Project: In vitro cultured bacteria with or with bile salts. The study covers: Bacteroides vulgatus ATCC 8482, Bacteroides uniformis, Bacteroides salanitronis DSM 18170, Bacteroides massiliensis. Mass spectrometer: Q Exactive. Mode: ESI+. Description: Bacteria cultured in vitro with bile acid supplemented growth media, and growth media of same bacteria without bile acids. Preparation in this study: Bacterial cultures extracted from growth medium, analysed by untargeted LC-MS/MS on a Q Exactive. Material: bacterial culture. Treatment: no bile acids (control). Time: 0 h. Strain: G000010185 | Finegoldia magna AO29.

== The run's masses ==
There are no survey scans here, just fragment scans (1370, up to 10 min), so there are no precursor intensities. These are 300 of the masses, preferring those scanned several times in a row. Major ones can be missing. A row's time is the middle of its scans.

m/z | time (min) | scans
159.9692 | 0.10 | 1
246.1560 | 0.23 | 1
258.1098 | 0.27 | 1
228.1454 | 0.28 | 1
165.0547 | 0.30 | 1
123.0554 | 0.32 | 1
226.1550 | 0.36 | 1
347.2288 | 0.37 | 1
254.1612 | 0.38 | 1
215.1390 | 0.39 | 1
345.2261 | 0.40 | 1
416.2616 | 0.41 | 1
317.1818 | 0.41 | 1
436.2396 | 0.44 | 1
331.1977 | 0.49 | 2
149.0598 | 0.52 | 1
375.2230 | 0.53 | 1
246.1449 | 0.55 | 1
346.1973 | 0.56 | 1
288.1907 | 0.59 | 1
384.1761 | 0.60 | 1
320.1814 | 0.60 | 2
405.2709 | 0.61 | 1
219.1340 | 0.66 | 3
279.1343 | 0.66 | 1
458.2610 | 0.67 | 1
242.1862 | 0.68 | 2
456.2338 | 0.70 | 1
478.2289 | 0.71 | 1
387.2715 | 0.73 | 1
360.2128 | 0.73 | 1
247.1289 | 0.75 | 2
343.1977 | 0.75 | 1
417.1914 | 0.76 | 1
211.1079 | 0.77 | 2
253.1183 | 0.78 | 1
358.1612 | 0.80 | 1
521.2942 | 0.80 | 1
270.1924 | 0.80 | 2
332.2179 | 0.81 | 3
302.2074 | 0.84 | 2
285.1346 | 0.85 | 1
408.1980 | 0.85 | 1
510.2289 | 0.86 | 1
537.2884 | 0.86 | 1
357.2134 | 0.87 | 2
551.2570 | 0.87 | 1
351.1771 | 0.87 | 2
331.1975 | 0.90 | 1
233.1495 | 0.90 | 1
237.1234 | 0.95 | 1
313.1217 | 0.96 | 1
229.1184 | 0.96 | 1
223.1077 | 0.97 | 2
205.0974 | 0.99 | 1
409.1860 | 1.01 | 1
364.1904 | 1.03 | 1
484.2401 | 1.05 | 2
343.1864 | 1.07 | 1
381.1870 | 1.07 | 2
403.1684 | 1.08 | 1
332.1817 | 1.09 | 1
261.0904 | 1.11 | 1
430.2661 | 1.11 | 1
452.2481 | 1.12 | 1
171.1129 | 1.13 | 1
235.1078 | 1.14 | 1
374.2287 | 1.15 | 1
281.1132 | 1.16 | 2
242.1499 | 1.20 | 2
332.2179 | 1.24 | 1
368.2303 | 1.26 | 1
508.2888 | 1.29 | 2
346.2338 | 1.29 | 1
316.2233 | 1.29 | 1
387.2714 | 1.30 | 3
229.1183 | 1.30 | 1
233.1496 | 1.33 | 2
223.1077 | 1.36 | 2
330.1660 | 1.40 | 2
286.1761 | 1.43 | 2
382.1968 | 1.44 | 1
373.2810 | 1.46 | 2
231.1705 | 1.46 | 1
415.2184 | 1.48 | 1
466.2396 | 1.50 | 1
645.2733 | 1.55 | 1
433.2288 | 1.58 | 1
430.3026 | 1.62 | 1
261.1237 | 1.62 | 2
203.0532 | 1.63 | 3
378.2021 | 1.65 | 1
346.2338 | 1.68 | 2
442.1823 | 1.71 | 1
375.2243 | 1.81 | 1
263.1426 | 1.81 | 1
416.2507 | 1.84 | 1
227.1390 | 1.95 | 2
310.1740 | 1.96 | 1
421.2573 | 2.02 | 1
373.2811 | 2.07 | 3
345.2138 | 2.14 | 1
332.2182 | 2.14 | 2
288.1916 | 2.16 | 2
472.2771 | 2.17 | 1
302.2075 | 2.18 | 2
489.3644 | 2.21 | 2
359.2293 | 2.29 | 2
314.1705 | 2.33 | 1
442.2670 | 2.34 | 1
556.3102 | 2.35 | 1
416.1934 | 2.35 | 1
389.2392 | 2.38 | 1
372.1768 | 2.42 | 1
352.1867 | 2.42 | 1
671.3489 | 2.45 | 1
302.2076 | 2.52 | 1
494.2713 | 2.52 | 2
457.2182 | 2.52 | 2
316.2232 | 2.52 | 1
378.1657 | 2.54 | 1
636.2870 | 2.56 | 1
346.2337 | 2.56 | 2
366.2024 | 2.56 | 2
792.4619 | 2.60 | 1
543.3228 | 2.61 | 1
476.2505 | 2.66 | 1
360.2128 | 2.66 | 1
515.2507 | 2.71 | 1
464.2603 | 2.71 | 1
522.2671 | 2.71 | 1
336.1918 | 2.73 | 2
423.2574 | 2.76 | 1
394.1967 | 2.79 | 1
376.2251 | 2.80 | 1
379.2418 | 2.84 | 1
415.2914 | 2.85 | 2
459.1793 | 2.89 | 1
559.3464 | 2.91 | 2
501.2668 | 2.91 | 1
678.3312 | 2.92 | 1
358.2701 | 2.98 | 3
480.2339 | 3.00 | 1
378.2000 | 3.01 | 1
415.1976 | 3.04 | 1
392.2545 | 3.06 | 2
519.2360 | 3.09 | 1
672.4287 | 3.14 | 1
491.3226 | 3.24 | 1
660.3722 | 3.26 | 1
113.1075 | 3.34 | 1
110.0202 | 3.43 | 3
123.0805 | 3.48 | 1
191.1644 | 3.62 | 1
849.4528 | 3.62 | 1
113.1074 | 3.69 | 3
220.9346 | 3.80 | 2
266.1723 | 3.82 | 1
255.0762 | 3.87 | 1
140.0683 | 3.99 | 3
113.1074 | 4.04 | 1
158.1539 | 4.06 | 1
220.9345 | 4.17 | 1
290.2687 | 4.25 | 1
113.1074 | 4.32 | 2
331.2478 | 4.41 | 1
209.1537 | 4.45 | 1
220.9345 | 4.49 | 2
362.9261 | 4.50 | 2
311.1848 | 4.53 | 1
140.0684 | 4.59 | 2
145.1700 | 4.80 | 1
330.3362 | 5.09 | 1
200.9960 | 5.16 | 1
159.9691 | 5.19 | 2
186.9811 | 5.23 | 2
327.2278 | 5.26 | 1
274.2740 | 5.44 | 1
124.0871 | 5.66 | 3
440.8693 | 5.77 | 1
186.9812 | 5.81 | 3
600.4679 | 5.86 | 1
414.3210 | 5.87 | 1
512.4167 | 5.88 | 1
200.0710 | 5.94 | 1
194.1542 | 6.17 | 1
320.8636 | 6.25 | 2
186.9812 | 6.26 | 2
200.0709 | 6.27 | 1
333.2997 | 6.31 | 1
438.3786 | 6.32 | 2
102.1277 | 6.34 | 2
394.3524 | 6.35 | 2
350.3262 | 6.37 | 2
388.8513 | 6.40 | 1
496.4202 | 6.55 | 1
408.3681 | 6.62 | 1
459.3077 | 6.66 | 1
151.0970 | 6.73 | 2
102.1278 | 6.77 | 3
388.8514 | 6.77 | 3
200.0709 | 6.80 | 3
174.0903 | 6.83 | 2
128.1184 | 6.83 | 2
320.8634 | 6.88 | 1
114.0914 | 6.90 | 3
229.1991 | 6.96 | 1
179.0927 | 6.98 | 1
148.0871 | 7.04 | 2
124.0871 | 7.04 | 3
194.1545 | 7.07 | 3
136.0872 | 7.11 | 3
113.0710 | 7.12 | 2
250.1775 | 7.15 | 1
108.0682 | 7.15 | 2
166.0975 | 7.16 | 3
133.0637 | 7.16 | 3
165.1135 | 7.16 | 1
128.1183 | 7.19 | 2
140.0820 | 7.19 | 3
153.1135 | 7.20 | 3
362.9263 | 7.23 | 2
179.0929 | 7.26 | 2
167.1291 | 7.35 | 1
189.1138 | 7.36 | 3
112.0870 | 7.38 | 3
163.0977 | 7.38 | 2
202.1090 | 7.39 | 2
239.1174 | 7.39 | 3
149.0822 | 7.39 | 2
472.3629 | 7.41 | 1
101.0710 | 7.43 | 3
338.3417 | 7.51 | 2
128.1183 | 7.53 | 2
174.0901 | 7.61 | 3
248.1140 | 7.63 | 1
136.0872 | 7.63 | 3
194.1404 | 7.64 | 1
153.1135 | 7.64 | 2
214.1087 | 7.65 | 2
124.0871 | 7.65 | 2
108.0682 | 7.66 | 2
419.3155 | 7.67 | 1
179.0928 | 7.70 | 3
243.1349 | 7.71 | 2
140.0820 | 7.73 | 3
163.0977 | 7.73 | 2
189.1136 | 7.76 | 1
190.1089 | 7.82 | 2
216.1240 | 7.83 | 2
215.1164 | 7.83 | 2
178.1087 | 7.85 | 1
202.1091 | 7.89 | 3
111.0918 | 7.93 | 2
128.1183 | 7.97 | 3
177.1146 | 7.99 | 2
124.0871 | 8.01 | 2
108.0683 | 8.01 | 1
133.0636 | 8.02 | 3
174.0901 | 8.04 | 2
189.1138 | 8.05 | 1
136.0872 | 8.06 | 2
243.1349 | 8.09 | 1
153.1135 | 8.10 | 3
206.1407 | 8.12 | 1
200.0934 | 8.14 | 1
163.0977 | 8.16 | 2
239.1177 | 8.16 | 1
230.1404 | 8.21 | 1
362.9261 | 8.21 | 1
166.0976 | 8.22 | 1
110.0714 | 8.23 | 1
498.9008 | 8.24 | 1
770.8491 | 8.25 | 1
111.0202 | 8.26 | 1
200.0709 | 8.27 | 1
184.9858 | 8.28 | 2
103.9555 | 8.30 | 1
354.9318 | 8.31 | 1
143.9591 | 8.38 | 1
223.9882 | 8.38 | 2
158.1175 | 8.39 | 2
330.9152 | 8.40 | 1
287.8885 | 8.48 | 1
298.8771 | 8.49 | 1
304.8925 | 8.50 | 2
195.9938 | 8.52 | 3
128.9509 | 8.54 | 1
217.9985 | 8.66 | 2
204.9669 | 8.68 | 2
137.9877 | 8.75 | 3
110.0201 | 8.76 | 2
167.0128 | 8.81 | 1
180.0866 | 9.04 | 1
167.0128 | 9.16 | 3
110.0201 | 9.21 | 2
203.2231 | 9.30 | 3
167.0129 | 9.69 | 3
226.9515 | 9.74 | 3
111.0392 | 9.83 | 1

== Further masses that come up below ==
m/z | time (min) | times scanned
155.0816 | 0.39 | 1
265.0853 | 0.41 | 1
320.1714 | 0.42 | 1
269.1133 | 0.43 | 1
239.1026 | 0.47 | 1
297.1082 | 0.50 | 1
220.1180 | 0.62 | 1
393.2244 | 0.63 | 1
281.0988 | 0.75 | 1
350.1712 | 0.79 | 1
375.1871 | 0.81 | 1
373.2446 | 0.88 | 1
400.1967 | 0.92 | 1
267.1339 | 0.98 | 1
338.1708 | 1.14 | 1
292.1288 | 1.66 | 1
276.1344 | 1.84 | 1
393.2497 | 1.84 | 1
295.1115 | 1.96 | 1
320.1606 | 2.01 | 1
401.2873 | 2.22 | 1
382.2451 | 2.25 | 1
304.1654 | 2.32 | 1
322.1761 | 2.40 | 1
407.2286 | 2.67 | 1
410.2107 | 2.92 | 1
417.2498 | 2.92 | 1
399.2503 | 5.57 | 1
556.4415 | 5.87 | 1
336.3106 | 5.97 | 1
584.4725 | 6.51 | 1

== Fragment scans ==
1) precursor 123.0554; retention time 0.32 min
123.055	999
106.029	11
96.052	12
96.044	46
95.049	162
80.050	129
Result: Nicotinamide, NC(=O)c1cccnc1; C6H6N2O, [M+H]+. No standard was run. (p = 0.93). Class: Pyridines and derivatives.
Peak assignments:
- 123.055 precursor
- 106.029 C6H4NO+ loss of NH3
- 96.044 C5H6NO+ loss of HCN
- 80.050 C5H6N+ loss of HNCO
Chance of each structure for C6H6N2O [M+H]+:
- Nicotinamide, NC(=O)c1cccnc1 (93%)
- other (7%)

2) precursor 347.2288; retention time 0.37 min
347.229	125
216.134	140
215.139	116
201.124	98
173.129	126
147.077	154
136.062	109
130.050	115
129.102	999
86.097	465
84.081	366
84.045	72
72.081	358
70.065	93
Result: [M+H]+ of C15H30N4O5; a weak lead is Lys-Ile-Ser, CCC(C)C(NC(=O)C(N)CCCCN)C(=O)NC(CO)C(=O)O or something close to it. (p = 0.51). Class: Polypeptides.
Peak assignments:
- 347.229 precursor
- 216.134 C9H18N3O3+
- 215.139 C10H19N2O3+
- 201.124 C9H17N2O3+
- 173.129 C8H17N2O2+
- 147.077 C5H11N2O3+
- 130.050 C5H8NO3+
- 129.102 C6H13N2O+
- 86.097 C5H12N+
- 84.081 C5H10N+
- 84.045 C4H6NO+
- 72.081 C4H10N+
- 70.065 C4H8N+

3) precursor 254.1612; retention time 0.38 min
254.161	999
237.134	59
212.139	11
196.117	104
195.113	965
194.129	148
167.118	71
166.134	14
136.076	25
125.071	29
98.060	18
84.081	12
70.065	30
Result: [M+H]+ of C11H19N5O2; a weak lead is Verpacamide A, NC(N)=NCCCC1NC(=O)C2CCCN2C1=O or something close to it. (p = 0.60). Class: Carboxylic acids and derivatives.
Peak assignments:
- 254.161 precursor
- 237.134 C11H17N4O2+ loss of NH3
- 195.113 C10H15N2O2+ loss of CH5N3
- 194.129 C10H16N3O+ loss of CH4N2O
- 167.118 C9H15N2O+ loss of C2H5N3O

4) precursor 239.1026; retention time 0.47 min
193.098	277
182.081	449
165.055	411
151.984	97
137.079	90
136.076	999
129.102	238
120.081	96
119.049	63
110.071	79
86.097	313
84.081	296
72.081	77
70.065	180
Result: Tentative: Gly-Tyr (C11H14N2O4, [M+H]+), NCC(=O)NC(Cc1ccc(O)cc1)C(=O)O, or a close isomer. (Carboxylic acids and derivatives).
Peak assignments:
- 193.098 C10H13N2O2+ loss of CH2O2
- 182.081 C9H12NO3+ loss of C2H3NO
- 165.055 C9H9O3+ loss of C2H6N2O
- 136.076 C8H10NO+
- 120.081 C8H10N+
- 119.049 C8H7O+
- 86.097 C5H12N+
- 84.081 C5H10N+
- 72.081 C4H10N+
- 70.065 C4H8N+

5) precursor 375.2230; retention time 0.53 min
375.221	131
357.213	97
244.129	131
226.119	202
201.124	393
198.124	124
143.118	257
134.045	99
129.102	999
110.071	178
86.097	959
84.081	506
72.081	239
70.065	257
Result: [M+H]+ of C16H30N4O6; a weak lead is Leu-Lys-Asp, CC(C)CC(N)C(=O)NC(CCCCN)C(=O)NC(CC(=O)O)C(=O)O or something close to it. (p = 0.51). Class: Polypeptides.
Peak assignments:
- 375.221 precursor
- 357.213 C16H29N4O5+ loss of H2O
- 244.129 C10H18N3O4+
- 226.119 C10H16N3O3+
- 201.124 C9H17N2O3+
- 198.124 C9H16N3O2+
- 143.118 C7H15N2O+
- 134.045 C4H8NO4+
- 129.102 C6H13N2O+
- 110.071 C5H8N3+
- 86.097 C5H12N+
- 84.081 C5H10N+
- 72.081 C4H10N+
- 70.065 C4H8N+

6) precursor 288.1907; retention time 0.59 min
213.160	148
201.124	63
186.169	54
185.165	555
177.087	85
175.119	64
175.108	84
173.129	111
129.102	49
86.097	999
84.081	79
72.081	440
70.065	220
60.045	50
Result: [M+H]+ of C13H25N3O4; a weak lead is Ile-Val-Gly, CCC(C)C(N)C(=O)NC(C(=O)NCC(=O)O)C(C)C or something close to it. (p = 0.51). Class: Polypeptides.
Peak assignments:
- 213.160 C11H21N2O2+ loss of C2H5NO2
- 201.124 C9H17N2O3+ loss of C4H9NO
- 185.165 C10H21N2O+
- 177.087 C6H13N2O4+
- 175.108 C7H15N2O3+
- 173.129 C8H17N2O2+
- 129.102 C6H13N2O+
- 86.097 C5H12N+
- 84.081 C5H10N+
- 72.081 C4H10N+
- 70.065 C4H8N+
- 60.045 C2H6NO+
Chance of each structure for C13H25N3O4 [M+H]+:
- Ile-Val-Gly, CCC(C)C(N)C(=O)NC(C(=O)NCC(=O)O)C(C)C (43%)
- Val-Ile-Gly, CCC(C)C(NC(=O)C(N)C(C)C)C(=O)NCC(=O)O (4%)
- other (53%)

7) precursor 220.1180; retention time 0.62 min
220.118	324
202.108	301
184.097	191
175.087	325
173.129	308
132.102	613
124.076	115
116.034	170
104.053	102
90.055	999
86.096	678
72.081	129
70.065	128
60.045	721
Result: Likely pantothenic acid, CC(C)(CO)C(O)C(=O)NCCC(=O)O (C9H17NO5, [M+H]+). (p = 0.81).
Peak assignments:
- 220.118 precursor
- 202.108 C9H16NO4+ loss of H2O
- 184.097 C9H14NO3+ loss of 2 H2O
- 132.102 C6H14NO2+ loss of C3H4O3
- 124.076 C7H10NO+
- 116.034 C4H6NO3+ (*C(=O)NCCC(=O)O)
- 90.055 C3H8NO2+
- 86.096 C5H12N+
- 72.081 C4H10N+
- 70.065 C4H8N+
- 60.045 C2H6NO+
Chance of each structure for C9H17NO5 [M+H]+:
- pantothenic acid, CC(C)(CO)C(O)C(=O)NCCC(=O)O (81%)
- other (19%)

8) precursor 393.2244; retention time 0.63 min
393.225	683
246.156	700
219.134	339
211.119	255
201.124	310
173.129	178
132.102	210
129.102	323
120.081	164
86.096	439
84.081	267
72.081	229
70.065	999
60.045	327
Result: [M+H]+ of C18H28N6O4; a weak lead is Ala-Arg-Phe, CC(N)C(=O)NC(CCCN=C(N)N)C(=O)NC(Cc1ccccc1)C(=O)O or something close to it. (p = 0.52). Class: Polypeptides.
Peak assignments:
- 393.225 precursor
- 246.156 C9H20N5O3+
- 219.134 C9H19N2O4+
- 211.119 C9H15N4O2+
- 201.124 C9H17N2O3+
- 173.129 C8H17N2O2+
- 132.102 C6H14NO2+
- 129.102 C6H13N2O+
- 120.081 C8H10N+
- 86.096 C5H12N+
- 84.081 C5H10N+
- 72.081 C4H10N+
- 70.065 C4H8N+
- 60.045 C2H6NO+
Chance of each structure for C18H28N6O4 [M+H]+:
- Ala-Arg-Phe, CC(N)C(=O)NC(CCCN=C(N)N)C(=O)NC(Cc1ccccc1)C(=O)O (18%)
- Phe-Ala-Arg, CC(NC(=O)C(N)Cc1ccccc1)C(=O)NC(CCCNC(=N)N)C(=O)O (12%)
- other (70%)

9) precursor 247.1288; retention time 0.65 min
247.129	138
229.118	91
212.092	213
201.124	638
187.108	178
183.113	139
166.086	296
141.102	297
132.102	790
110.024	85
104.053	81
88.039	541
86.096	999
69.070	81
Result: C10H18N2O5, seen as [M+H]+. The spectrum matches aspartylleucine, CC(C)CC(NC(=O)C(N)CC(=O)O)C(=O)O (MSI level 2). Isomers are not excluded. Class: Organic acids and derivatives / Carboxylic acids and derivatives.
Peak assignments:
- 247.129 precursor
- 229.118 C10H17N2O4+ loss of H2O
- 212.092 C10H14NO4+ loss of H2O + NH3
- 201.124 C9H17N2O3+ loss of CH2O2
- 187.108 C8H15N2O3+ loss of C2H4O2
- 183.113 C9H15N2O2+ loss of CH2O2 + H2O
- 166.086 C9H12NO2+
- 141.102 C7H13N2O+
- 132.102 C6H14NO2+
- 110.024 C5H4NO2+
- 88.039 C3H6NO2+
- 86.096 C5H12N+
- 69.070 C5H9+

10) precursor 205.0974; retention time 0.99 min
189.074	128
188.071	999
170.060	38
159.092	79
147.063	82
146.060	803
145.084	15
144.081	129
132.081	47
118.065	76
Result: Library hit: Tryptophan; C11H12N2O2; [M+H]+; NC(Cc1c[nH]c2ccccc12)C(=O)O. The spectrum does not separate it from O=C(O)CNCc1c[nH]c2ccccc12. Class: Organoheterocyclic compounds / Indoles and derivatives.
Peak assignments:
- 188.071 C11H10NO2+ loss of NH3
- 170.060 C11H8NO+ loss of H2O + NH3
- 159.092 C10H11N2+ loss of CH2O2
- 146.060 C9H8NO+ loss of C2H5NO
- 144.081 C10H10N+ loss of CH3NO2
- 132.081 C9H10N+ loss of C2H3NO2
- 118.065 C8H8N+ loss of C3H5NO2

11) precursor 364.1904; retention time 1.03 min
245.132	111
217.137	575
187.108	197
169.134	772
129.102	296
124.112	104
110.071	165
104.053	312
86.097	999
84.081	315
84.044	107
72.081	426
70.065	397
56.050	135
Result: [M+H]+ of C15H29N3O5S; a weak lead is Leu-Thr-Met, CSCCC(NC(=O)C(NC(=O)C(N)CC(C)C)C(C)O)C(=O)O or something close to it. (p = 0.51).
Peak assignments:
- 245.132 C11H21N2O2S+
- 217.137 C10H21N2OS+
- 187.108 C8H15N2O3+
- 169.134 C9H17N2O+
- 129.102 C6H13N2O+
- 124.112 C8H14N+
- 110.071 C5H8N3+
- 104.053 C4H10NS+
- 86.097 C5H12N+
- 84.081 C5H10N+
- 84.044 C4H6NO+
- 72.081 C4H10N+
- 70.065 C4H8N+
- 56.050 C3H6N+

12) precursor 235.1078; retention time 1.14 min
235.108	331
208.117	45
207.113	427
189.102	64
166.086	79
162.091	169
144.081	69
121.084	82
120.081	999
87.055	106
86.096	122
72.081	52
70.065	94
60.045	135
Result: [M+H]+ of C12H14N2O3; a weak lead is CYCLO(-PHE-SER), O=C1NC(Cc2ccccc2)C(=O)NC1CO or something close to it. (p = 0.61). Class: Carboxylic acids and derivatives.
Peak assignments:
- 235.108 precursor
- 207.113 C11H15N2O2+ loss of CO
- 189.102 C11H13N2O+ loss of CH2O2
- 166.086 C9H12NO2+ loss of C3H3NO
- 162.091 C10H12NO+ loss of C2H3NO2
- 144.081 C10H10N+ loss of C2H5NO3
- 120.081 C8H10N+
- 87.055 C3H7N2O+
- 72.081 C4H10N+
- 70.065 C4H8N+
- 60.045 C2H6NO+

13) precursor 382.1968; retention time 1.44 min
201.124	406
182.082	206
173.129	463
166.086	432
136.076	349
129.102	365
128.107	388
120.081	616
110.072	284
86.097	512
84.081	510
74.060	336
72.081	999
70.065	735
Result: [M+H]+ of C18H27N3O6; a weak lead is Val-Thr-Tyr, CC(C)C(N)C(=O)NC(C(=O)NC(Cc1ccc(O)cc1)C(=O)O)C(C)O or something close to it. (p = 0.51).
Peak assignments:
- 201.124 C9H17N2O3+
- 182.082 C9H12NO3+
- 173.129 C8H17N2O2+
- 166.086 C9H12NO2+
- 136.076 C8H10NO+
- 129.102 C6H13N2O+
- 128.107 C7H14NO+
- 120.081 C8H10N+
- 110.072 C5H8N3+
- 86.097 C5H12N+
- 84.081 C5H10N+
- 74.060 C3H8NO+
- 72.081 C4H10N+
- 70.065 C4H8N+
Chance of each structure for C18H27N3O6 [M+H]+:
- Val-Thr-Tyr, CC(C)C(N)C(=O)NC(C(=O)NC(Cc1ccc(O)cc1)C(=O)O)C(C)O (10%)
- Thr-Val-Tyr, CC(C)C(NC(=O)C(N)C(C)O)C(=O)NC(Cc1ccc(O)cc1)C(=O)O (5%)
- other (85%)

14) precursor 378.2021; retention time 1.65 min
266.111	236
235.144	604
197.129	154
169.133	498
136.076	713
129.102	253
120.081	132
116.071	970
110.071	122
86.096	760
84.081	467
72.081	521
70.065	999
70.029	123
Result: [M+H]+ of C19H27N3O5; a weak lead is Val-Tyr-Pro, CC(C)C(N)C(=O)NC(Cc1ccc(O)cc1)C(=O)N1CCCC1C(=O)O or something close to it. (p = 0.52). Class: Carboxylic acids and derivatives.
Peak assignments:
- 235.144 C13H19N2O2+
- 197.129 C10H17N2O2+
- 169.133 C9H17N2O+
- 136.076 C8H10NO+
- 129.102 C6H13N2O+
- 120.081 C8H10N+
- 116.071 C5H10NO2+
- 110.071 C5H8N3+
- 86.096 C5H12N+
- 84.081 C5H10N+
- 72.081 C4H10N+
- 70.065 C4H8N+
- 70.029 C3H4NO+
Chance of each structure for C19H27N3O5 [M+H]+:
- Val-Tyr-Pro, CC(C)C(N)C(=O)NC(Cc1ccc(O)cc1)C(=O)N1CCCC1C(=O)O (25%)
- Tyr-Val-Pro, CC(C)C(NC(=O)C(N)Cc1ccc(O)cc1)C(=O)N1CCCC1C(=O)O (21%)
- other (54%)

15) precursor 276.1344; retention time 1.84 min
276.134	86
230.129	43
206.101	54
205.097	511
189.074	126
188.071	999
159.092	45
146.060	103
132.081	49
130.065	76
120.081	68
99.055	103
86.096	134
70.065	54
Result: Likely Alanyl-tryptophan, CC(N)C(=O)NC(Cc1c[nH]c2ccccc12)C(=O)O or a close isomer (C14H17N3O3, [M+H]+). (p = 0.73). Class: Carboxylic acids and derivatives.
Peak assignments:
- 276.134 precursor
- 230.129 C13H16N3O+ loss of CH2O2
- 205.097 C11H13N2O2+ loss of C3H5NO
- 188.071 C11H10NO2+ loss of C3H8N2O
- 159.092 C10H11N2+
- 146.060 C9H8NO+
- 132.081 C9H10N+
- 130.065 C9H8N+
- 120.081 C8H10N+
- 99.055 C4H7N2O+
- 86.096 C5H12N+
- 70.065 C4H8N+

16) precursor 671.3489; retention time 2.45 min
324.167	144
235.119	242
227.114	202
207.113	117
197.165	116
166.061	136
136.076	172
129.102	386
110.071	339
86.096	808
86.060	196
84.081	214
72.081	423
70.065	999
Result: [M+H]+ of C32H46N8O8; a weak lead is Tyr-Ala-Leu-Pro-His-Ala, CC(C)CC(NC(=O)C(C)NC(=O)C(N)Cc1ccc(O)cc1)C(=O)N1CCCC1C(=O)NC(Cc1cnc[nH]1)C(=O)NC(C)C(=O)O or something close to it. (p = 0.51). Class: Polypeptides.
Peak assignments:
- 235.119 C11H15N4O2+
- 207.113 C11H15N2O2+
- 197.165 C11H21N2O+
- 166.061 C7H8N3O2+
- 136.076 C8H10NO+
- 129.102 C6H13N2O+
- 110.071 C5H8N3+
- 86.096 C5H12N+
- 86.060 C4H8NO+
- 84.081 C5H10N+
- 72.081 C4H10N+
- 70.065 C4H8N+
Chance of each structure for C32H46N8O8 [M+H]+:
- Tyr-Ala-Leu-Pro-His-Ala, CC(C)CC(NC(=O)C(C)NC(=O)C(N)Cc1ccc(O)cc1)C(=O)N1CCCC1C(=O)NC(Cc1cnc[nH]1)C(=O)NC(C)C(=O)O (24%)
- other (76%)

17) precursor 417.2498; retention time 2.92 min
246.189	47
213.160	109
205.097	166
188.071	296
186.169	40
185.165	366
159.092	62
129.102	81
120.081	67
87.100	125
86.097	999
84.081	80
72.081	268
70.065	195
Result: [M+H]+ of C22H32N4O4; a weak lead is CCC(C)C(N)C(=O)NC(C(=O)NC(Cc1c[nH]c2ccccc12)C(=O)O)C(C)C or something close to it. (p = 0.53). Class: Polypeptides.
Peak assignments:
- 213.160 C11H21N2O2+
- 205.097 C11H13N2O2+
- 188.071 C11H10NO2+
- 185.165 C10H21N2O+
- 159.092 C10H11N2+
- 129.102 C6H13N2O+
- 120.081 C8H10N+
- 86.097 C5H12N+
- 84.081 C5H10N+
- 72.081 C4H10N+
- 70.065 C4H8N+
Chance of each structure for C22H32N4O4 [M+H]+:
- CCC(C)C(N)C(=O)NC(C(=O)NC(Cc1c[nH]c2ccccc12)C(=O)O)C(C)C (15%)
- CCC(C)C(NC(=O)C(N)C(C)C)C(=O)NC(Cc1c[nH]c2ccccc12)C(=O)O (8%)
- CC(C)CC(N)C(=O)NC(C(=O)NC(Cc1c[nH]c2ccccc12)C(=O)O)C(C)C (8%)
- other (69%)

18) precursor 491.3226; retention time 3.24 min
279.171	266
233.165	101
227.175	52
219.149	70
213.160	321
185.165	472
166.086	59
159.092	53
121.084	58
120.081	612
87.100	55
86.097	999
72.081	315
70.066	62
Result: [M+H]+ of C26H42N4O5; a weak lead is CC(C)CC(N)C(=O)NC(CC(C)C)C(=O)NC(C(=O)NC(Cc1ccccc1)C(=O)O)C(C)C or something close to it. (p = 0.53). Class: Polypeptides.
Peak assignments:
- 279.171 C15H23N2O3+
- 233.165 C14H21N2O+
- 227.175 C12H23N2O2+
- 219.149 C13H19N2O+
- 213.160 C11H21N2O2+
- 185.165 C10H21N2O+
- 166.086 C9H12NO2+
- 159.092 C10H11N2+
- 120.081 C8H10N+
- 86.097 C5H12N+
- 72.081 C4H10N+
- 70.066 C4H8N+

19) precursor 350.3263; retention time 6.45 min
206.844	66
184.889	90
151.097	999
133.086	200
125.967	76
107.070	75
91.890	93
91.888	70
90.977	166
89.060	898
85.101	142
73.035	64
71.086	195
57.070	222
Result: [M+NH4]+ of C19H40O4; a weak lead is 2-[2-(2-tridecoxyethoxy)ethoxy]ethanol, CCCCCCCCCCCCCOCCOCCOCCO or something close to it. (p = 0.56). Class: Organooxygen compounds.
Peak assignments:
- 151.097 C6H15O4+
- 107.070 C4H11O3+
- 85.101 C6H13+
- 71.086 C5H11+
- 57.070 C4H9+

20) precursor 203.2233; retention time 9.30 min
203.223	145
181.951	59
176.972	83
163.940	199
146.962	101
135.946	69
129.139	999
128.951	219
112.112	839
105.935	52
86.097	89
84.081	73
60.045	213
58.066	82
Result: Likely Spermine, NCCCNCCCCNCCCN (C10H26N4, [M+H]+). Some main peaks are unassigned, so the spectrum may be mixed.

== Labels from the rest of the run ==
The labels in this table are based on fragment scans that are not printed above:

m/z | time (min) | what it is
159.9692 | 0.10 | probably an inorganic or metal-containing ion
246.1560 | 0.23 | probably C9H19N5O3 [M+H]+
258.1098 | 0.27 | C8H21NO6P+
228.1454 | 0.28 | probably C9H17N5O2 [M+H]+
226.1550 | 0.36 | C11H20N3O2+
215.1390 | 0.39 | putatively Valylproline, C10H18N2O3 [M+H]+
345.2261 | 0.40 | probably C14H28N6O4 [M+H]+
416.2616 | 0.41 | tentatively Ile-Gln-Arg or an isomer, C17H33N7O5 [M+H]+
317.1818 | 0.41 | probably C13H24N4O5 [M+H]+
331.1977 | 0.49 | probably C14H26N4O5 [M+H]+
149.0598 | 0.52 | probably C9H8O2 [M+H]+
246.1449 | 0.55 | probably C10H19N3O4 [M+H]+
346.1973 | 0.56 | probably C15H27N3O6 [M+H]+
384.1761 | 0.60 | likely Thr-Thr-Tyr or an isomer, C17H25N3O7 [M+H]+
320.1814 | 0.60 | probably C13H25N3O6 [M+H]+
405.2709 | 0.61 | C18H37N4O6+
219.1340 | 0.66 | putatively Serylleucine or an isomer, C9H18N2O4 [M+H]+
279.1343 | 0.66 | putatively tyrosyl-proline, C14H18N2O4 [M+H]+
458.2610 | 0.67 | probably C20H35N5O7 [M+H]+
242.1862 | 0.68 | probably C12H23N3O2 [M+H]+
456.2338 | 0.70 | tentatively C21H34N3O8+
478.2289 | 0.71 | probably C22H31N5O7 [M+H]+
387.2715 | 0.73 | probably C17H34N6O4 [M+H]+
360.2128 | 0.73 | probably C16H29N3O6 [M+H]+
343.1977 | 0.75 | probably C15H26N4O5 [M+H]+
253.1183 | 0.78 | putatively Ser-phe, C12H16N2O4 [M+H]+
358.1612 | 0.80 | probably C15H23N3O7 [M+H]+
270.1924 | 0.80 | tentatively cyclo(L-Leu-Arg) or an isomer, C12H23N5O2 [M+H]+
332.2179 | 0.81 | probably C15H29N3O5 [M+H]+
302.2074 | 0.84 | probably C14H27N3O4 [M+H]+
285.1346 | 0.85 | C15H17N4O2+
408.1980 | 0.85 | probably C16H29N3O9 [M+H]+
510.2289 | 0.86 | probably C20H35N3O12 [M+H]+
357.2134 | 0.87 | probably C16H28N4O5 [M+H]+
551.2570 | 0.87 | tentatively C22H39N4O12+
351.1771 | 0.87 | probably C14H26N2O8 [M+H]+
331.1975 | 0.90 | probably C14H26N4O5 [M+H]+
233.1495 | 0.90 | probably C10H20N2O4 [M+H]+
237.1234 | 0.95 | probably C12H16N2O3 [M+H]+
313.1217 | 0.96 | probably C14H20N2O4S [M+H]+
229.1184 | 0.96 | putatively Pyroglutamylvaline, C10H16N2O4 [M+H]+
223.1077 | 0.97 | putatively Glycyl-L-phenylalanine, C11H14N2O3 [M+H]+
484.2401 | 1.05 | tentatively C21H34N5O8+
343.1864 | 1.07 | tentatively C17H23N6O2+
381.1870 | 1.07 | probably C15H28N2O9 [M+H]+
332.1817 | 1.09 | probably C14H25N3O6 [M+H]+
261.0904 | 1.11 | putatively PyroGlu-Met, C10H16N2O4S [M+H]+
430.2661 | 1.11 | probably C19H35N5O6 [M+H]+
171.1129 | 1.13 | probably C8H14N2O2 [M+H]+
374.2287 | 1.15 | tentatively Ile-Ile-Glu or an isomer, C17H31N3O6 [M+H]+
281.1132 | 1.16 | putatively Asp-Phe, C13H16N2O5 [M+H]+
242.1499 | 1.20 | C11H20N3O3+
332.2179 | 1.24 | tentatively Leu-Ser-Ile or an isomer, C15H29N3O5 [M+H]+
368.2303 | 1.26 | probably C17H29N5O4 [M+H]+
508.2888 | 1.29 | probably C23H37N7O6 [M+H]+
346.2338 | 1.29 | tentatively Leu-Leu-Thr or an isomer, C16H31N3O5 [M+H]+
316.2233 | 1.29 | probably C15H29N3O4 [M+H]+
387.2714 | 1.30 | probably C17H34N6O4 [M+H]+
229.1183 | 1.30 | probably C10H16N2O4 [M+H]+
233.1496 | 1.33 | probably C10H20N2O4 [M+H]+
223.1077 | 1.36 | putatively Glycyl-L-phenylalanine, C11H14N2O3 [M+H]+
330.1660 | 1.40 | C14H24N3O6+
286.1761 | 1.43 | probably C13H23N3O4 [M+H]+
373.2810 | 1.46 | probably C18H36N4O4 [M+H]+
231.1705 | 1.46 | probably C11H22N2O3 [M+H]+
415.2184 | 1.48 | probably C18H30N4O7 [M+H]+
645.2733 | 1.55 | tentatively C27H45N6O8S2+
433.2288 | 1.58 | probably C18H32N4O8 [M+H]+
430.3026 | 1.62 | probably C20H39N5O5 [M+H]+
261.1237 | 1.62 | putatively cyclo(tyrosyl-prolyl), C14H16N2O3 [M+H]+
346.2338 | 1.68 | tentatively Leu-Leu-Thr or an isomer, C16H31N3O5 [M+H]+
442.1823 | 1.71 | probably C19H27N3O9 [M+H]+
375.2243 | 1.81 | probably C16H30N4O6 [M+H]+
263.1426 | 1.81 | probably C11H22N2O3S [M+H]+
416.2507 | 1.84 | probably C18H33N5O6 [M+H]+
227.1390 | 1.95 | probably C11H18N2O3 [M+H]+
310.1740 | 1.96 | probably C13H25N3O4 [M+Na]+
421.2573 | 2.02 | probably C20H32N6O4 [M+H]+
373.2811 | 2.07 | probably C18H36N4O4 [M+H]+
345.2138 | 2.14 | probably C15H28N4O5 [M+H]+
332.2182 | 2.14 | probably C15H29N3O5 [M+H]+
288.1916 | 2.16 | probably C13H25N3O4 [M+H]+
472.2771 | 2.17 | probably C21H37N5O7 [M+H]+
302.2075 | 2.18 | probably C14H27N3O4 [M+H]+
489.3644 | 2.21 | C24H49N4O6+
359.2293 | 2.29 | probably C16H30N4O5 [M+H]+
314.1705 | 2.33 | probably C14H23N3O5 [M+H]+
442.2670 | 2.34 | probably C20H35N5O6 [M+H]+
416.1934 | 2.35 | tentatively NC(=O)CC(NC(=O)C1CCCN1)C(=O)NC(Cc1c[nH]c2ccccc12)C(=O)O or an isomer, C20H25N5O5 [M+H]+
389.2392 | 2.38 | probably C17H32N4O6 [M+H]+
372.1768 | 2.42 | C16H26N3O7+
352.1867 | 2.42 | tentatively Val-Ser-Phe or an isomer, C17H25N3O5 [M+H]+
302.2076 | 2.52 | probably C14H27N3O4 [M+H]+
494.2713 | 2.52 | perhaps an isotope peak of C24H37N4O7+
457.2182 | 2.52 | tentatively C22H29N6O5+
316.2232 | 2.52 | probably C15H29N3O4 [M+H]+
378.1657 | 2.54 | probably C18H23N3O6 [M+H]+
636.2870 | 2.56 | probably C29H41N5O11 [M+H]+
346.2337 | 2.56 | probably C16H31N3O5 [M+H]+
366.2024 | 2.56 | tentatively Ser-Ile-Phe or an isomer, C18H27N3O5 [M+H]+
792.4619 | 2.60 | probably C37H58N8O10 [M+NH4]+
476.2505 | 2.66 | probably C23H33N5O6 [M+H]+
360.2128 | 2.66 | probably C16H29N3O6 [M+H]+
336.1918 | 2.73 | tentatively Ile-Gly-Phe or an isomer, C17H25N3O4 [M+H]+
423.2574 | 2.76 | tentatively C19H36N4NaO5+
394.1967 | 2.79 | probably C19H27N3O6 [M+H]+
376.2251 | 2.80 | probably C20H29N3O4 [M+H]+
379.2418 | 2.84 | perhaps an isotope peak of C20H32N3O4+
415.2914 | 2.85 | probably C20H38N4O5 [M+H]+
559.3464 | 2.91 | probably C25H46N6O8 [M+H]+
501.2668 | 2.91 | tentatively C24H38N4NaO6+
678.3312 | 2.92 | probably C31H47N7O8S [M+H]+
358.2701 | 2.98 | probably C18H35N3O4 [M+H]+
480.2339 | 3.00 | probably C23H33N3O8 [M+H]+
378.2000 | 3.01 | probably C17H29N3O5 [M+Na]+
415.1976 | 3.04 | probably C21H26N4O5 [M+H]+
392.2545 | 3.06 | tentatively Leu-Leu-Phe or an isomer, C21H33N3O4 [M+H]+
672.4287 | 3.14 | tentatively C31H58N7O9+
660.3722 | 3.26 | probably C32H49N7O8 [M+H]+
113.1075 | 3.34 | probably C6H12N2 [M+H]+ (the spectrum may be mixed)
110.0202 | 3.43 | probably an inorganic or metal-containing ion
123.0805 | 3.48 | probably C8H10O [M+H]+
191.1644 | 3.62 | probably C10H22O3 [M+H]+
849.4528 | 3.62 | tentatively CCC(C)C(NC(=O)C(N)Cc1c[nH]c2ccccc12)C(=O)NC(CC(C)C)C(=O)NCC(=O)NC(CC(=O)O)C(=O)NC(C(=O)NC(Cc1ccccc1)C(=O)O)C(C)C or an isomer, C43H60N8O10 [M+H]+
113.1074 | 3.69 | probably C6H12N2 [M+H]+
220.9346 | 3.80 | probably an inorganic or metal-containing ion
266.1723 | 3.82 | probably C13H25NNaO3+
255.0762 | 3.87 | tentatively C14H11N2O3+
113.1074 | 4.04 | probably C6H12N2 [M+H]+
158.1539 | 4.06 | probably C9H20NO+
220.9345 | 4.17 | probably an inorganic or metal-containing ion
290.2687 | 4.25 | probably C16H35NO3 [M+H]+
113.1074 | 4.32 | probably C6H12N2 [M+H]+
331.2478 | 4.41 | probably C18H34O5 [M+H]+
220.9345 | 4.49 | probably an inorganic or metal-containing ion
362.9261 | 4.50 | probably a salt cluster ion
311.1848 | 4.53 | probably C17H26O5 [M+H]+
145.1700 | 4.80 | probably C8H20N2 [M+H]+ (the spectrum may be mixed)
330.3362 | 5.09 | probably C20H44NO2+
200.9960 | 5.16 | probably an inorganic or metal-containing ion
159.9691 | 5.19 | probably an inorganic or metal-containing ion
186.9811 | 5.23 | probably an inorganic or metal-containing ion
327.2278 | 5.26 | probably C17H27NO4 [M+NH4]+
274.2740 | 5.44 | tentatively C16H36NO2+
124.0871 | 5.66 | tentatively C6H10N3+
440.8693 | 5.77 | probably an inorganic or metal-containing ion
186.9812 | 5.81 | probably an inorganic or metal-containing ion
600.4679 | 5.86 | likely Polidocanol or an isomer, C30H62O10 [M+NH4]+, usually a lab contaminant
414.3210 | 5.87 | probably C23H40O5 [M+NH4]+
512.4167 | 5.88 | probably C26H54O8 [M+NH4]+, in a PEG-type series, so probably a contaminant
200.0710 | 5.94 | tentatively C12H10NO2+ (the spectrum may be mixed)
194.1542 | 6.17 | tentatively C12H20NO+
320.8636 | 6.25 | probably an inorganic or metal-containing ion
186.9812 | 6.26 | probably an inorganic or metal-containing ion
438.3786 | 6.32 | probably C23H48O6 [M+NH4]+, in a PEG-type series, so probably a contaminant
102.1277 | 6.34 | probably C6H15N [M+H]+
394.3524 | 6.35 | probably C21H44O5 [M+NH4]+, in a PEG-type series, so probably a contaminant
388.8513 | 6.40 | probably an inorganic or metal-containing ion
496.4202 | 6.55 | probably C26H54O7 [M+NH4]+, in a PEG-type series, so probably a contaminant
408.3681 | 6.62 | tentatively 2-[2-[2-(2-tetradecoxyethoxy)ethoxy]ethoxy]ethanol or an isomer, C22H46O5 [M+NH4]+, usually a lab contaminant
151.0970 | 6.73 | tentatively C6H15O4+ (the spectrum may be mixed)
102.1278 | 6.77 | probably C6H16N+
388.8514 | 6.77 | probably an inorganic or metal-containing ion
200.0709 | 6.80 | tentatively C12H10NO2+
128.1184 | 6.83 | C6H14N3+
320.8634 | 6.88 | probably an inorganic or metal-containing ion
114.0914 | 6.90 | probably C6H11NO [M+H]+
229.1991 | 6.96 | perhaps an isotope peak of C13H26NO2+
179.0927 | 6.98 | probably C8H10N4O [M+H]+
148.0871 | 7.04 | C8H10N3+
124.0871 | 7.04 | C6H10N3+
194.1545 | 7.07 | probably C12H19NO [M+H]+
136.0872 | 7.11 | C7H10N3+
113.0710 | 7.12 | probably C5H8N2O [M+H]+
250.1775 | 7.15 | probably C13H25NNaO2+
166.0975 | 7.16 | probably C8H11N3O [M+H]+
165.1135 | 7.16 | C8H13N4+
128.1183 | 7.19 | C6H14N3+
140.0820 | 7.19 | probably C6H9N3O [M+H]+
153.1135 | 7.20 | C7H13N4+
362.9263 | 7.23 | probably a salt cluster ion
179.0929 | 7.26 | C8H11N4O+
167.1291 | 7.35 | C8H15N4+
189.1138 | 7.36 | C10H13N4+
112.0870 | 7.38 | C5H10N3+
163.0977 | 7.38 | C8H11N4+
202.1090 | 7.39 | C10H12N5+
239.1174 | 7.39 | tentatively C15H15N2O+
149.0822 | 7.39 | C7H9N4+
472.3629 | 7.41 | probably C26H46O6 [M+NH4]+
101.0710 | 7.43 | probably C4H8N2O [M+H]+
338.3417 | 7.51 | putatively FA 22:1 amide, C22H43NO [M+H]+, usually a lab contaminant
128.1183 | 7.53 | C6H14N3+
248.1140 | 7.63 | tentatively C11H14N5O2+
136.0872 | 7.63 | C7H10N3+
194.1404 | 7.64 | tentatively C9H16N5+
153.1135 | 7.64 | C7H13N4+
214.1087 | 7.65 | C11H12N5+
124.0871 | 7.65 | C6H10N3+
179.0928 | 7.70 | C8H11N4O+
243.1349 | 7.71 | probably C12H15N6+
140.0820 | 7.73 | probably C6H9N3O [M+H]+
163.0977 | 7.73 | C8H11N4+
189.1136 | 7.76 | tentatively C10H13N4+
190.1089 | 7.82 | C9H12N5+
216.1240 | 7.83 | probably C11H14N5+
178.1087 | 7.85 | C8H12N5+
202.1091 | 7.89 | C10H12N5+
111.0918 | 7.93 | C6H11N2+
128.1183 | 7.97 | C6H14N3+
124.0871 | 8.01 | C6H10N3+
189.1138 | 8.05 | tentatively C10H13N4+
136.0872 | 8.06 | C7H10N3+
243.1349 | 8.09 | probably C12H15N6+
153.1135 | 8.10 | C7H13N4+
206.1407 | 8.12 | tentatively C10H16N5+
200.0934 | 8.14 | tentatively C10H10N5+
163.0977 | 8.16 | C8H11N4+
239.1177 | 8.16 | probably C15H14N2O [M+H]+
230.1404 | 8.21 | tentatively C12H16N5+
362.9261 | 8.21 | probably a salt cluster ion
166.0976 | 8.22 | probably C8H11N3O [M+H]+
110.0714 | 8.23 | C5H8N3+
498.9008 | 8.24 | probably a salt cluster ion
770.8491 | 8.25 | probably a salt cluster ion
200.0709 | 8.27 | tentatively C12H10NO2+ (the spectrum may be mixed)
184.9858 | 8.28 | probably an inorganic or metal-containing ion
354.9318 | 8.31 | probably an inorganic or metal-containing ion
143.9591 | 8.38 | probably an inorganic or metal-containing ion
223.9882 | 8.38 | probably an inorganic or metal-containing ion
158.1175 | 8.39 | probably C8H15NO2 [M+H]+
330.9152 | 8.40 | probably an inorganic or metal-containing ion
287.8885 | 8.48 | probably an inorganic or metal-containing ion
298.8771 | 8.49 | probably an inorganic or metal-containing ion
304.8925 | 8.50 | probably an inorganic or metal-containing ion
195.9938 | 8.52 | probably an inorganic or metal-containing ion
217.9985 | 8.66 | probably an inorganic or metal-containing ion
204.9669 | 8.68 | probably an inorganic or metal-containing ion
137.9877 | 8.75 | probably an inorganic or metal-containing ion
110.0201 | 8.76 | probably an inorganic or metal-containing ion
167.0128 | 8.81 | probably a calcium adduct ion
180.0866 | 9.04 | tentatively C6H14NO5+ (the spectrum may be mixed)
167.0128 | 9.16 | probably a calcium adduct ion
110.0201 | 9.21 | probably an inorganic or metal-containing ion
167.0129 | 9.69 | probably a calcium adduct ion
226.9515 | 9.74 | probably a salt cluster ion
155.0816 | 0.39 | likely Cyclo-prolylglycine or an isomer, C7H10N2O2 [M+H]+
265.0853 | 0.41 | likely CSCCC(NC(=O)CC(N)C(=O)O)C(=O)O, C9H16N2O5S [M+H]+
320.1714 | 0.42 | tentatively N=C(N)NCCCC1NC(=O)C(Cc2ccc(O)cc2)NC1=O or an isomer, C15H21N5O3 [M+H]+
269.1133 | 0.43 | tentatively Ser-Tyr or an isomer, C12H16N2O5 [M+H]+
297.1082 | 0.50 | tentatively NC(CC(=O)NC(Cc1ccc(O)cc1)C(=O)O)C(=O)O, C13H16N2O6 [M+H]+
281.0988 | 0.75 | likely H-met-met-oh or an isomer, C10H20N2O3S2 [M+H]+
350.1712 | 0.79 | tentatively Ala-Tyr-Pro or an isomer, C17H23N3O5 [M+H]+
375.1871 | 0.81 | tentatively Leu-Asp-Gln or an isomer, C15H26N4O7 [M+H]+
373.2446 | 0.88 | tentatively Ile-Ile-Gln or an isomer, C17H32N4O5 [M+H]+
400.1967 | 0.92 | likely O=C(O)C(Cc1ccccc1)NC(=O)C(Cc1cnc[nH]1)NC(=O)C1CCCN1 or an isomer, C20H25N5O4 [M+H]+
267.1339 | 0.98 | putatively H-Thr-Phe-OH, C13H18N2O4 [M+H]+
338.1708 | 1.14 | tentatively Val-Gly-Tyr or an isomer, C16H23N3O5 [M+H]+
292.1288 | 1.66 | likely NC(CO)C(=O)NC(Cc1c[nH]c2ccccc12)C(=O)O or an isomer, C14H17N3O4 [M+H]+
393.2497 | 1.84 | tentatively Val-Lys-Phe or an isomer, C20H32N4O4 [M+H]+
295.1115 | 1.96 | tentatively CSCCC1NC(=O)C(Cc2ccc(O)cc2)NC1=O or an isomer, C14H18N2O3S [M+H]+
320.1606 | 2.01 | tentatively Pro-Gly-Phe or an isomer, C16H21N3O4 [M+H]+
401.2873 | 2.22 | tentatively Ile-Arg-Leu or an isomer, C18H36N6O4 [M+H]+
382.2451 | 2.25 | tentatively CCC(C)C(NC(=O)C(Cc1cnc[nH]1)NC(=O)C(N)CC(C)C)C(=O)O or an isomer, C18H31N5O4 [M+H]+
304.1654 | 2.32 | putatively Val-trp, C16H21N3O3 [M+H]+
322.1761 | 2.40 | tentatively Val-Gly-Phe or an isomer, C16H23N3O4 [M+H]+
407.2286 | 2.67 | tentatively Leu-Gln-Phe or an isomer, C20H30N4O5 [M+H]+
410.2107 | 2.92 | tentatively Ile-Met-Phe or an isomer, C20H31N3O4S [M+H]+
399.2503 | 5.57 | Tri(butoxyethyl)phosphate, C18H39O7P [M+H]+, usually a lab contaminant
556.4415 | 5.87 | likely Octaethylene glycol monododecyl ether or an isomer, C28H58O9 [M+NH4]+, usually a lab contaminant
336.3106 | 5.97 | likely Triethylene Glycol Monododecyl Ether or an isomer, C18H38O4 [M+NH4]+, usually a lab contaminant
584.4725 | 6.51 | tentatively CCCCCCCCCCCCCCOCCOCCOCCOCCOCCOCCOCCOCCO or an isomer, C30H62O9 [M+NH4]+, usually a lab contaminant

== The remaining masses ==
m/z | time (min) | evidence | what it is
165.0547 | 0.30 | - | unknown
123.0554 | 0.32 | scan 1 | Nicotinamide, C6H6N2O [M+H]+
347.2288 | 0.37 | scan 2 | tentatively Lys-Ile-Ser or an isomer, C15H30N4O5 [M+H]+
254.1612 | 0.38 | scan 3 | tentatively Verpacamide A or an isomer, C11H19N5O2 [M+H]+
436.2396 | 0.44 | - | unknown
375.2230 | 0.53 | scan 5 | tentatively Leu-Lys-Asp or an isomer, C16H30N4O6 [M+H]+
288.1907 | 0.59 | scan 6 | tentatively Ile-Val-Gly or an isomer, C13H25N3O4 [M+H]+
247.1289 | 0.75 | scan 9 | putatively aspartylleucine or an isomer, C10H18N2O5 [M+H]+
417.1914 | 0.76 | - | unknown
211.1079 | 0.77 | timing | probably [M+H-2H2O]+ of the molecule that gives 247.1289 (putatively aspartylleucine or an isomer)
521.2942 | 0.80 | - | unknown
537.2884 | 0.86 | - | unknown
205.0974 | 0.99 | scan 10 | putatively Tryptophan or an isomer, C11H12N2O2 [M+H]+
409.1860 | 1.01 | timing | probably [2M+H]+ of the molecule that gives 205.0974 (putatively Tryptophan or an isomer)
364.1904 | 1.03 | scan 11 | tentatively Leu-Thr-Met or an isomer, C15H29N3O5S [M+H]+
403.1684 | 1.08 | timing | probably [M+Na]+ of the molecule that gives 381.1870 (C15H28N2O9)
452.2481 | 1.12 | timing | probably [M+Na]+ of the molecule that gives 430.2661 (C19H35N5O6)
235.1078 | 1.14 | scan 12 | tentatively CYCLO(-PHE-SER) or an isomer, C12H14N2O3 [M+H]+
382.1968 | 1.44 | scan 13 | tentatively Val-Thr-Tyr or an isomer, C18H27N3O6 [M+H]+
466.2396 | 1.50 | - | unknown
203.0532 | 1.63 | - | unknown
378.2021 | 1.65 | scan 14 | tentatively Val-Tyr-Pro or an isomer, C19H27N3O5 [M+H]+
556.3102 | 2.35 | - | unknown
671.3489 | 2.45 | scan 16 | tentatively Tyr-Ala-Leu-Pro-His-Ala or an isomer, C32H46N8O8 [M+H]+
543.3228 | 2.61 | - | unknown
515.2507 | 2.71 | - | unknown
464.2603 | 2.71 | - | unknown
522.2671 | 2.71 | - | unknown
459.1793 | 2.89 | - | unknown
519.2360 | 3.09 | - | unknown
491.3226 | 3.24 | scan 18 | tentatively CC(C)CC(N)C(=O)NC(CC(C)C)C(=O)NC(C(=O)NC(Cc1ccccc1)C(=O)O)C(C)C or an isomer, C26H42N4O5 [M+H]+
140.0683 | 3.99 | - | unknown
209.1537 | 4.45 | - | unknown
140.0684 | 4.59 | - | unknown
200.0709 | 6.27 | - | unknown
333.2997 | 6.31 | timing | probably [M+H]+ of the molecule that gives 350.3262 (tentatively 2-[2-(2-tridecoxyethoxy)ethoxy]ethanol or an isomer), usually a lab contaminant
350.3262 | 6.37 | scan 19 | tentatively 2-[2-(2-tridecoxyethoxy)ethoxy]ethanol or an isomer, C19H40O4 [M+NH4]+, usually a lab contaminant
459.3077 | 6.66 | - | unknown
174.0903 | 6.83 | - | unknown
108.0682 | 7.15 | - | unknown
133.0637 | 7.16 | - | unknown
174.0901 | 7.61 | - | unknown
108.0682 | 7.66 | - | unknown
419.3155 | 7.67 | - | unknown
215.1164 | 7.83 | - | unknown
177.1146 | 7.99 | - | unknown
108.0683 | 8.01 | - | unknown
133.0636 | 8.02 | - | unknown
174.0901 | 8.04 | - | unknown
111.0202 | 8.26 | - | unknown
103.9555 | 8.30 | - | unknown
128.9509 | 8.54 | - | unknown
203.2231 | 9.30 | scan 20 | likely Spermine, C10H26N4 [M+H]+ (the spectrum may be mixed)
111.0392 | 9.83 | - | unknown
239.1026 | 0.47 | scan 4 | tentatively Gly-Tyr or an isomer, C11H14N2O4 [M+H]+
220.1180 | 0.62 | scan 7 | likely pantothenic acid, C9H17NO5 [M+H]+
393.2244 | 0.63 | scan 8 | tentatively Ala-Arg-Phe or an isomer, C18H28N6O4 [M+H]+
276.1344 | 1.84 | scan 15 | likely Alanyl-tryptophan or an isomer, C14H17N3O3 [M+H]+
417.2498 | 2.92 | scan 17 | tentatively CCC(C)C(N)C(=O)NC(C(=O)NC(Cc1c[nH]c2ccccc12)C(=O)O)C(C)C or an isomer, C22H32N4O4 [M+H]+

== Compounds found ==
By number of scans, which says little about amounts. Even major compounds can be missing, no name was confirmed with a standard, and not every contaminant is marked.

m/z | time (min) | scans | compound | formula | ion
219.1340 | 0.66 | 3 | putatively Serylleucine or an isomer | C9H18N2O4 | [M+H]+
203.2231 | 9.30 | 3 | likely Spermine (the spectrum may be mixed) | C10H26N4 | [M+H]+
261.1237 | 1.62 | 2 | putatively cyclo(tyrosyl-prolyl) | C14H16N2O3 | [M+H]+
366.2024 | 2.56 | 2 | tentatively Ser-Ile-Phe or an isomer | C18H27N3O5 | [M+H]+
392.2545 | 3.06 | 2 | tentatively Leu-Leu-Phe or an isomer | C21H33N3O4 | [M+H]+
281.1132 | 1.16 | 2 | putatively Asp-Phe | C13H16N2O5 | [M+H]+
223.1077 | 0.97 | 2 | putatively Glycyl-L-phenylalanine | C11H14N2O3 | [M+H]+
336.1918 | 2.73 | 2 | tentatively Ile-Gly-Phe or an isomer | C17H25N3O4 | [M+H]+
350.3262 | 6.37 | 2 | tentatively 2-[2-(2-tridecoxyethoxy)ethoxy]ethanol or an isomer, usually a lab contaminant | C19H40O4 | [M+NH4]+
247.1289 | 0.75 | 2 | putatively aspartylleucine or an isomer | C10H18N2O5 | [M+H]+
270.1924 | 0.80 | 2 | tentatively cyclo(L-Leu-Arg) or an isomer | C12H23N5O2 | [M+H]+
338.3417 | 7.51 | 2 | putatively FA 22:1 amide, usually a lab contaminant | C22H43NO | [M+H]+
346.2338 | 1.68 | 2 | tentatively Leu-Leu-Thr or an isomer | C16H31N3O5 | [M+H]+
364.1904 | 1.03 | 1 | tentatively Leu-Thr-Met or an isomer | C15H29N3O5S | [M+H]+
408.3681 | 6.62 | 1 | tentatively 2-[2-[2-(2-tetradecoxyethoxy)ethoxy]ethoxy]ethanol or an isomer, usually a lab contaminant | C22H46O5 | [M+NH4]+
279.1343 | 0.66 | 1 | putatively tyrosyl-proline | C14H18N2O4 | [M+H]+
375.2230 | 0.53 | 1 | tentatively Leu-Lys-Asp or an isomer | C16H30N4O6 | [M+H]+
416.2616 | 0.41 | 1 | tentatively Ile-Gln-Arg or an isomer | C17H33N7O5 | [M+H]+
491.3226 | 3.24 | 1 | tentatively CC(C)CC(N)C(=O)NC(CC(C)C)C(=O)NC(C(=O)NC(Cc1ccccc1)C(=O)O)C(C)C or an isomer | C26H42N4O5 | [M+H]+
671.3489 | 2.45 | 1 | tentatively Tyr-Ala-Leu-Pro-His-Ala or an isomer | C32H46N8O8 | [M+H]+
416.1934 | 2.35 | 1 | tentatively NC(=O)CC(NC(=O)C1CCCN1)C(=O)NC(Cc1c[nH]c2ccccc12)C(=O)O or an isomer | C20H25N5O5 | [M+H]+
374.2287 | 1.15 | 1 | tentatively Ile-Ile-Glu or an isomer | C17H31N3O6 | [M+H]+
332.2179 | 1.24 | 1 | tentatively Leu-Ser-Ile or an isomer | C15H29N3O5 | [M+H]+
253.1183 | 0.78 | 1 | putatively Ser-phe | C12H16N2O4 | [M+H]+
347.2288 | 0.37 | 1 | tentatively Lys-Ile-Ser or an isomer | C15H30N4O5 | [M+H]+
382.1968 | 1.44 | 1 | tentatively Val-Thr-Tyr or an isomer | C18H27N3O6 | [M+H]+
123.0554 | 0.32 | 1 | Nicotinamide | C6H6N2O | [M+H]+
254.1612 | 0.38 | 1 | tentatively Verpacamide A or an isomer | C11H19N5O2 | [M+H]+
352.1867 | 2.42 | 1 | tentatively Val-Ser-Phe or an isomer | C17H25N3O5 | [M+H]+
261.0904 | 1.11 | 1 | putatively PyroGlu-Met | C10H16N2O4S | [M+H]+
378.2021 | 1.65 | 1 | tentatively Val-Tyr-Pro or an isomer | C19H27N3O5 | [M+H]+
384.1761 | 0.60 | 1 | likely Thr-Thr-Tyr or an isomer | C17H25N3O7 | [M+H]+
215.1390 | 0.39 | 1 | putatively Valylproline | C10H18N2O3 | [M+H]+
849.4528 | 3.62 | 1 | tentatively CCC(C)C(NC(=O)C(N)Cc1c[nH]c2ccccc12)C(=O)NC(CC(C)C)C(=O)NCC(=O)NC(CC(=O)O)C(=O)NC(C(=O)NC(Cc1ccccc1)C(=O)O)C(C)C or an isomer | C43H60N8O10 | [M+H]+
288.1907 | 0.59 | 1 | tentatively Ile-Val-Gly or an isomer | C13H25N3O4 | [M+H]+
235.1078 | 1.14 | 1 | tentatively CYCLO(-PHE-SER) or an isomer | C12H14N2O3 | [M+H]+
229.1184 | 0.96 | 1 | putatively Pyroglutamylvaline | C10H16N2O4 | [M+H]+
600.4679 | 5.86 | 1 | likely Polidocanol or an isomer, usually a lab contaminant | C30H62O10 | [M+NH4]+
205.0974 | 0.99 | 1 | putatively Tryptophan or an isomer | C11H12N2O2 | [M+H]+
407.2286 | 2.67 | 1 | tentatively Leu-Gln-Phe or an isomer | C20H30N4O5 | [M+H]+
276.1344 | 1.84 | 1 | likely Alanyl-tryptophan or an isomer | C14H17N3O3 | [M+H]+
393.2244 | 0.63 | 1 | tentatively Ala-Arg-Phe or an isomer | C18H28N6O4 | [M+H]+
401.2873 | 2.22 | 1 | tentatively Ile-Arg-Leu or an isomer | C18H36N6O4 | [M+H]+
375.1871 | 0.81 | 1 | tentatively Leu-Asp-Gln or an isomer | C15H26N4O7 | [M+H]+
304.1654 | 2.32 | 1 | putatively Val-trp | C16H21N3O3 | [M+H]+
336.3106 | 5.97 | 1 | likely Triethylene Glycol Monododecyl Ether or an isomer, usually a lab contaminant | C18H38O4 | [M+NH4]+
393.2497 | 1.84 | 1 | tentatively Val-Lys-Phe or an isomer | C20H32N4O4 | [M+H]+
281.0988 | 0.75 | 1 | likely H-met-met-oh or an isomer | C10H20N2O3S2 | [M+H]+
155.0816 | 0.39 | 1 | likely Cyclo-prolylglycine or an isomer | C7H10N2O2 | [M+H]+
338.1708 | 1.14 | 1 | tentatively Val-Gly-Tyr or an isomer | C16H23N3O5 | [M+H]+
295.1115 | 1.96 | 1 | tentatively CSCCC1NC(=O)C(Cc2ccc(O)cc2)NC1=O or an isomer | C14H18N2O3S | [M+H]+
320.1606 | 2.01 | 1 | tentatively Pro-Gly-Phe or an isomer | C16H21N3O4 | [M+H]+
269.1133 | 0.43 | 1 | tentatively Ser-Tyr or an isomer | C12H16N2O5 | [M+H]+
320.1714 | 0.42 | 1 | tentatively N=C(N)NCCCC1NC(=O)C(Cc2ccc(O)cc2)NC1=O or an isomer | C15H21N5O3 | [M+H]+
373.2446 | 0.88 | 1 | tentatively Ile-Ile-Gln or an isomer | C17H32N4O5 | [M+H]+
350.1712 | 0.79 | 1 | tentatively Ala-Tyr-Pro or an isomer | C17H23N3O5 | [M+H]+
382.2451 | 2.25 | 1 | tentatively CCC(C)C(NC(=O)C(Cc1cnc[nH]1)NC(=O)C(N)CC(C)C)C(=O)O or an isomer | C18H31N5O4 | [M+H]+
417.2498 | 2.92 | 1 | tentatively CCC(C)C(N)C(=O)NC(C(=O)NC(Cc1c[nH]c2ccccc12)C(=O)O)C(C)C or an isomer | C22H32N4O4 | [M+H]+
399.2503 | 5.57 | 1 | Tri(butoxyethyl)phosphate, usually a lab contaminant | C18H39O7P | [M+H]+
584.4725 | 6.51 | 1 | tentatively CCCCCCCCCCCCCCOCCOCCOCCOCCOCCOCCOCCOCCO or an isomer, usually a lab contaminant | C30H62O9 | [M+NH4]+
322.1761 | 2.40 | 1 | tentatively Val-Gly-Phe or an isomer | C16H23N3O4 | [M+H]+
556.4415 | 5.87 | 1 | likely Octaethylene glycol monododecyl ether or an isomer, usually a lab contaminant | C28H58O9 | [M+NH4]+
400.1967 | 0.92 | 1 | likely O=C(O)C(Cc1ccccc1)NC(=O)C(Cc1cnc[nH]1)NC(=O)C1CCCN1 or an isomer | C20H25N5O4 | [M+H]+
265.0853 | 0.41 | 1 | likely CSCCC(NC(=O)CC(N)C(=O)O)C(=O)O | C9H16N2O5S | [M+H]+
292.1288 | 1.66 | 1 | likely NC(CO)C(=O)NC(Cc1c[nH]c2ccccc12)C(=O)O or an isomer | C14H17N3O4 | [M+H]+
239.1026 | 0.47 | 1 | tentatively Gly-Tyr or an isomer | C11H14N2O4 | [M+H]+
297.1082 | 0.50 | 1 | tentatively NC(CC(=O)NC(Cc1ccc(O)cc1)C(=O)O)C(=O)O | C13H16N2O6 | [M+H]+
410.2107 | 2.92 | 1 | tentatively Ile-Met-Phe or an isomer | C20H31N3O4S | [M+H]+
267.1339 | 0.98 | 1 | putatively H-Thr-Phe-OH | C13H18N2O4 | [M+H]+
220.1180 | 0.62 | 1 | likely pantothenic acid | C9H17NO5 | [M+H]+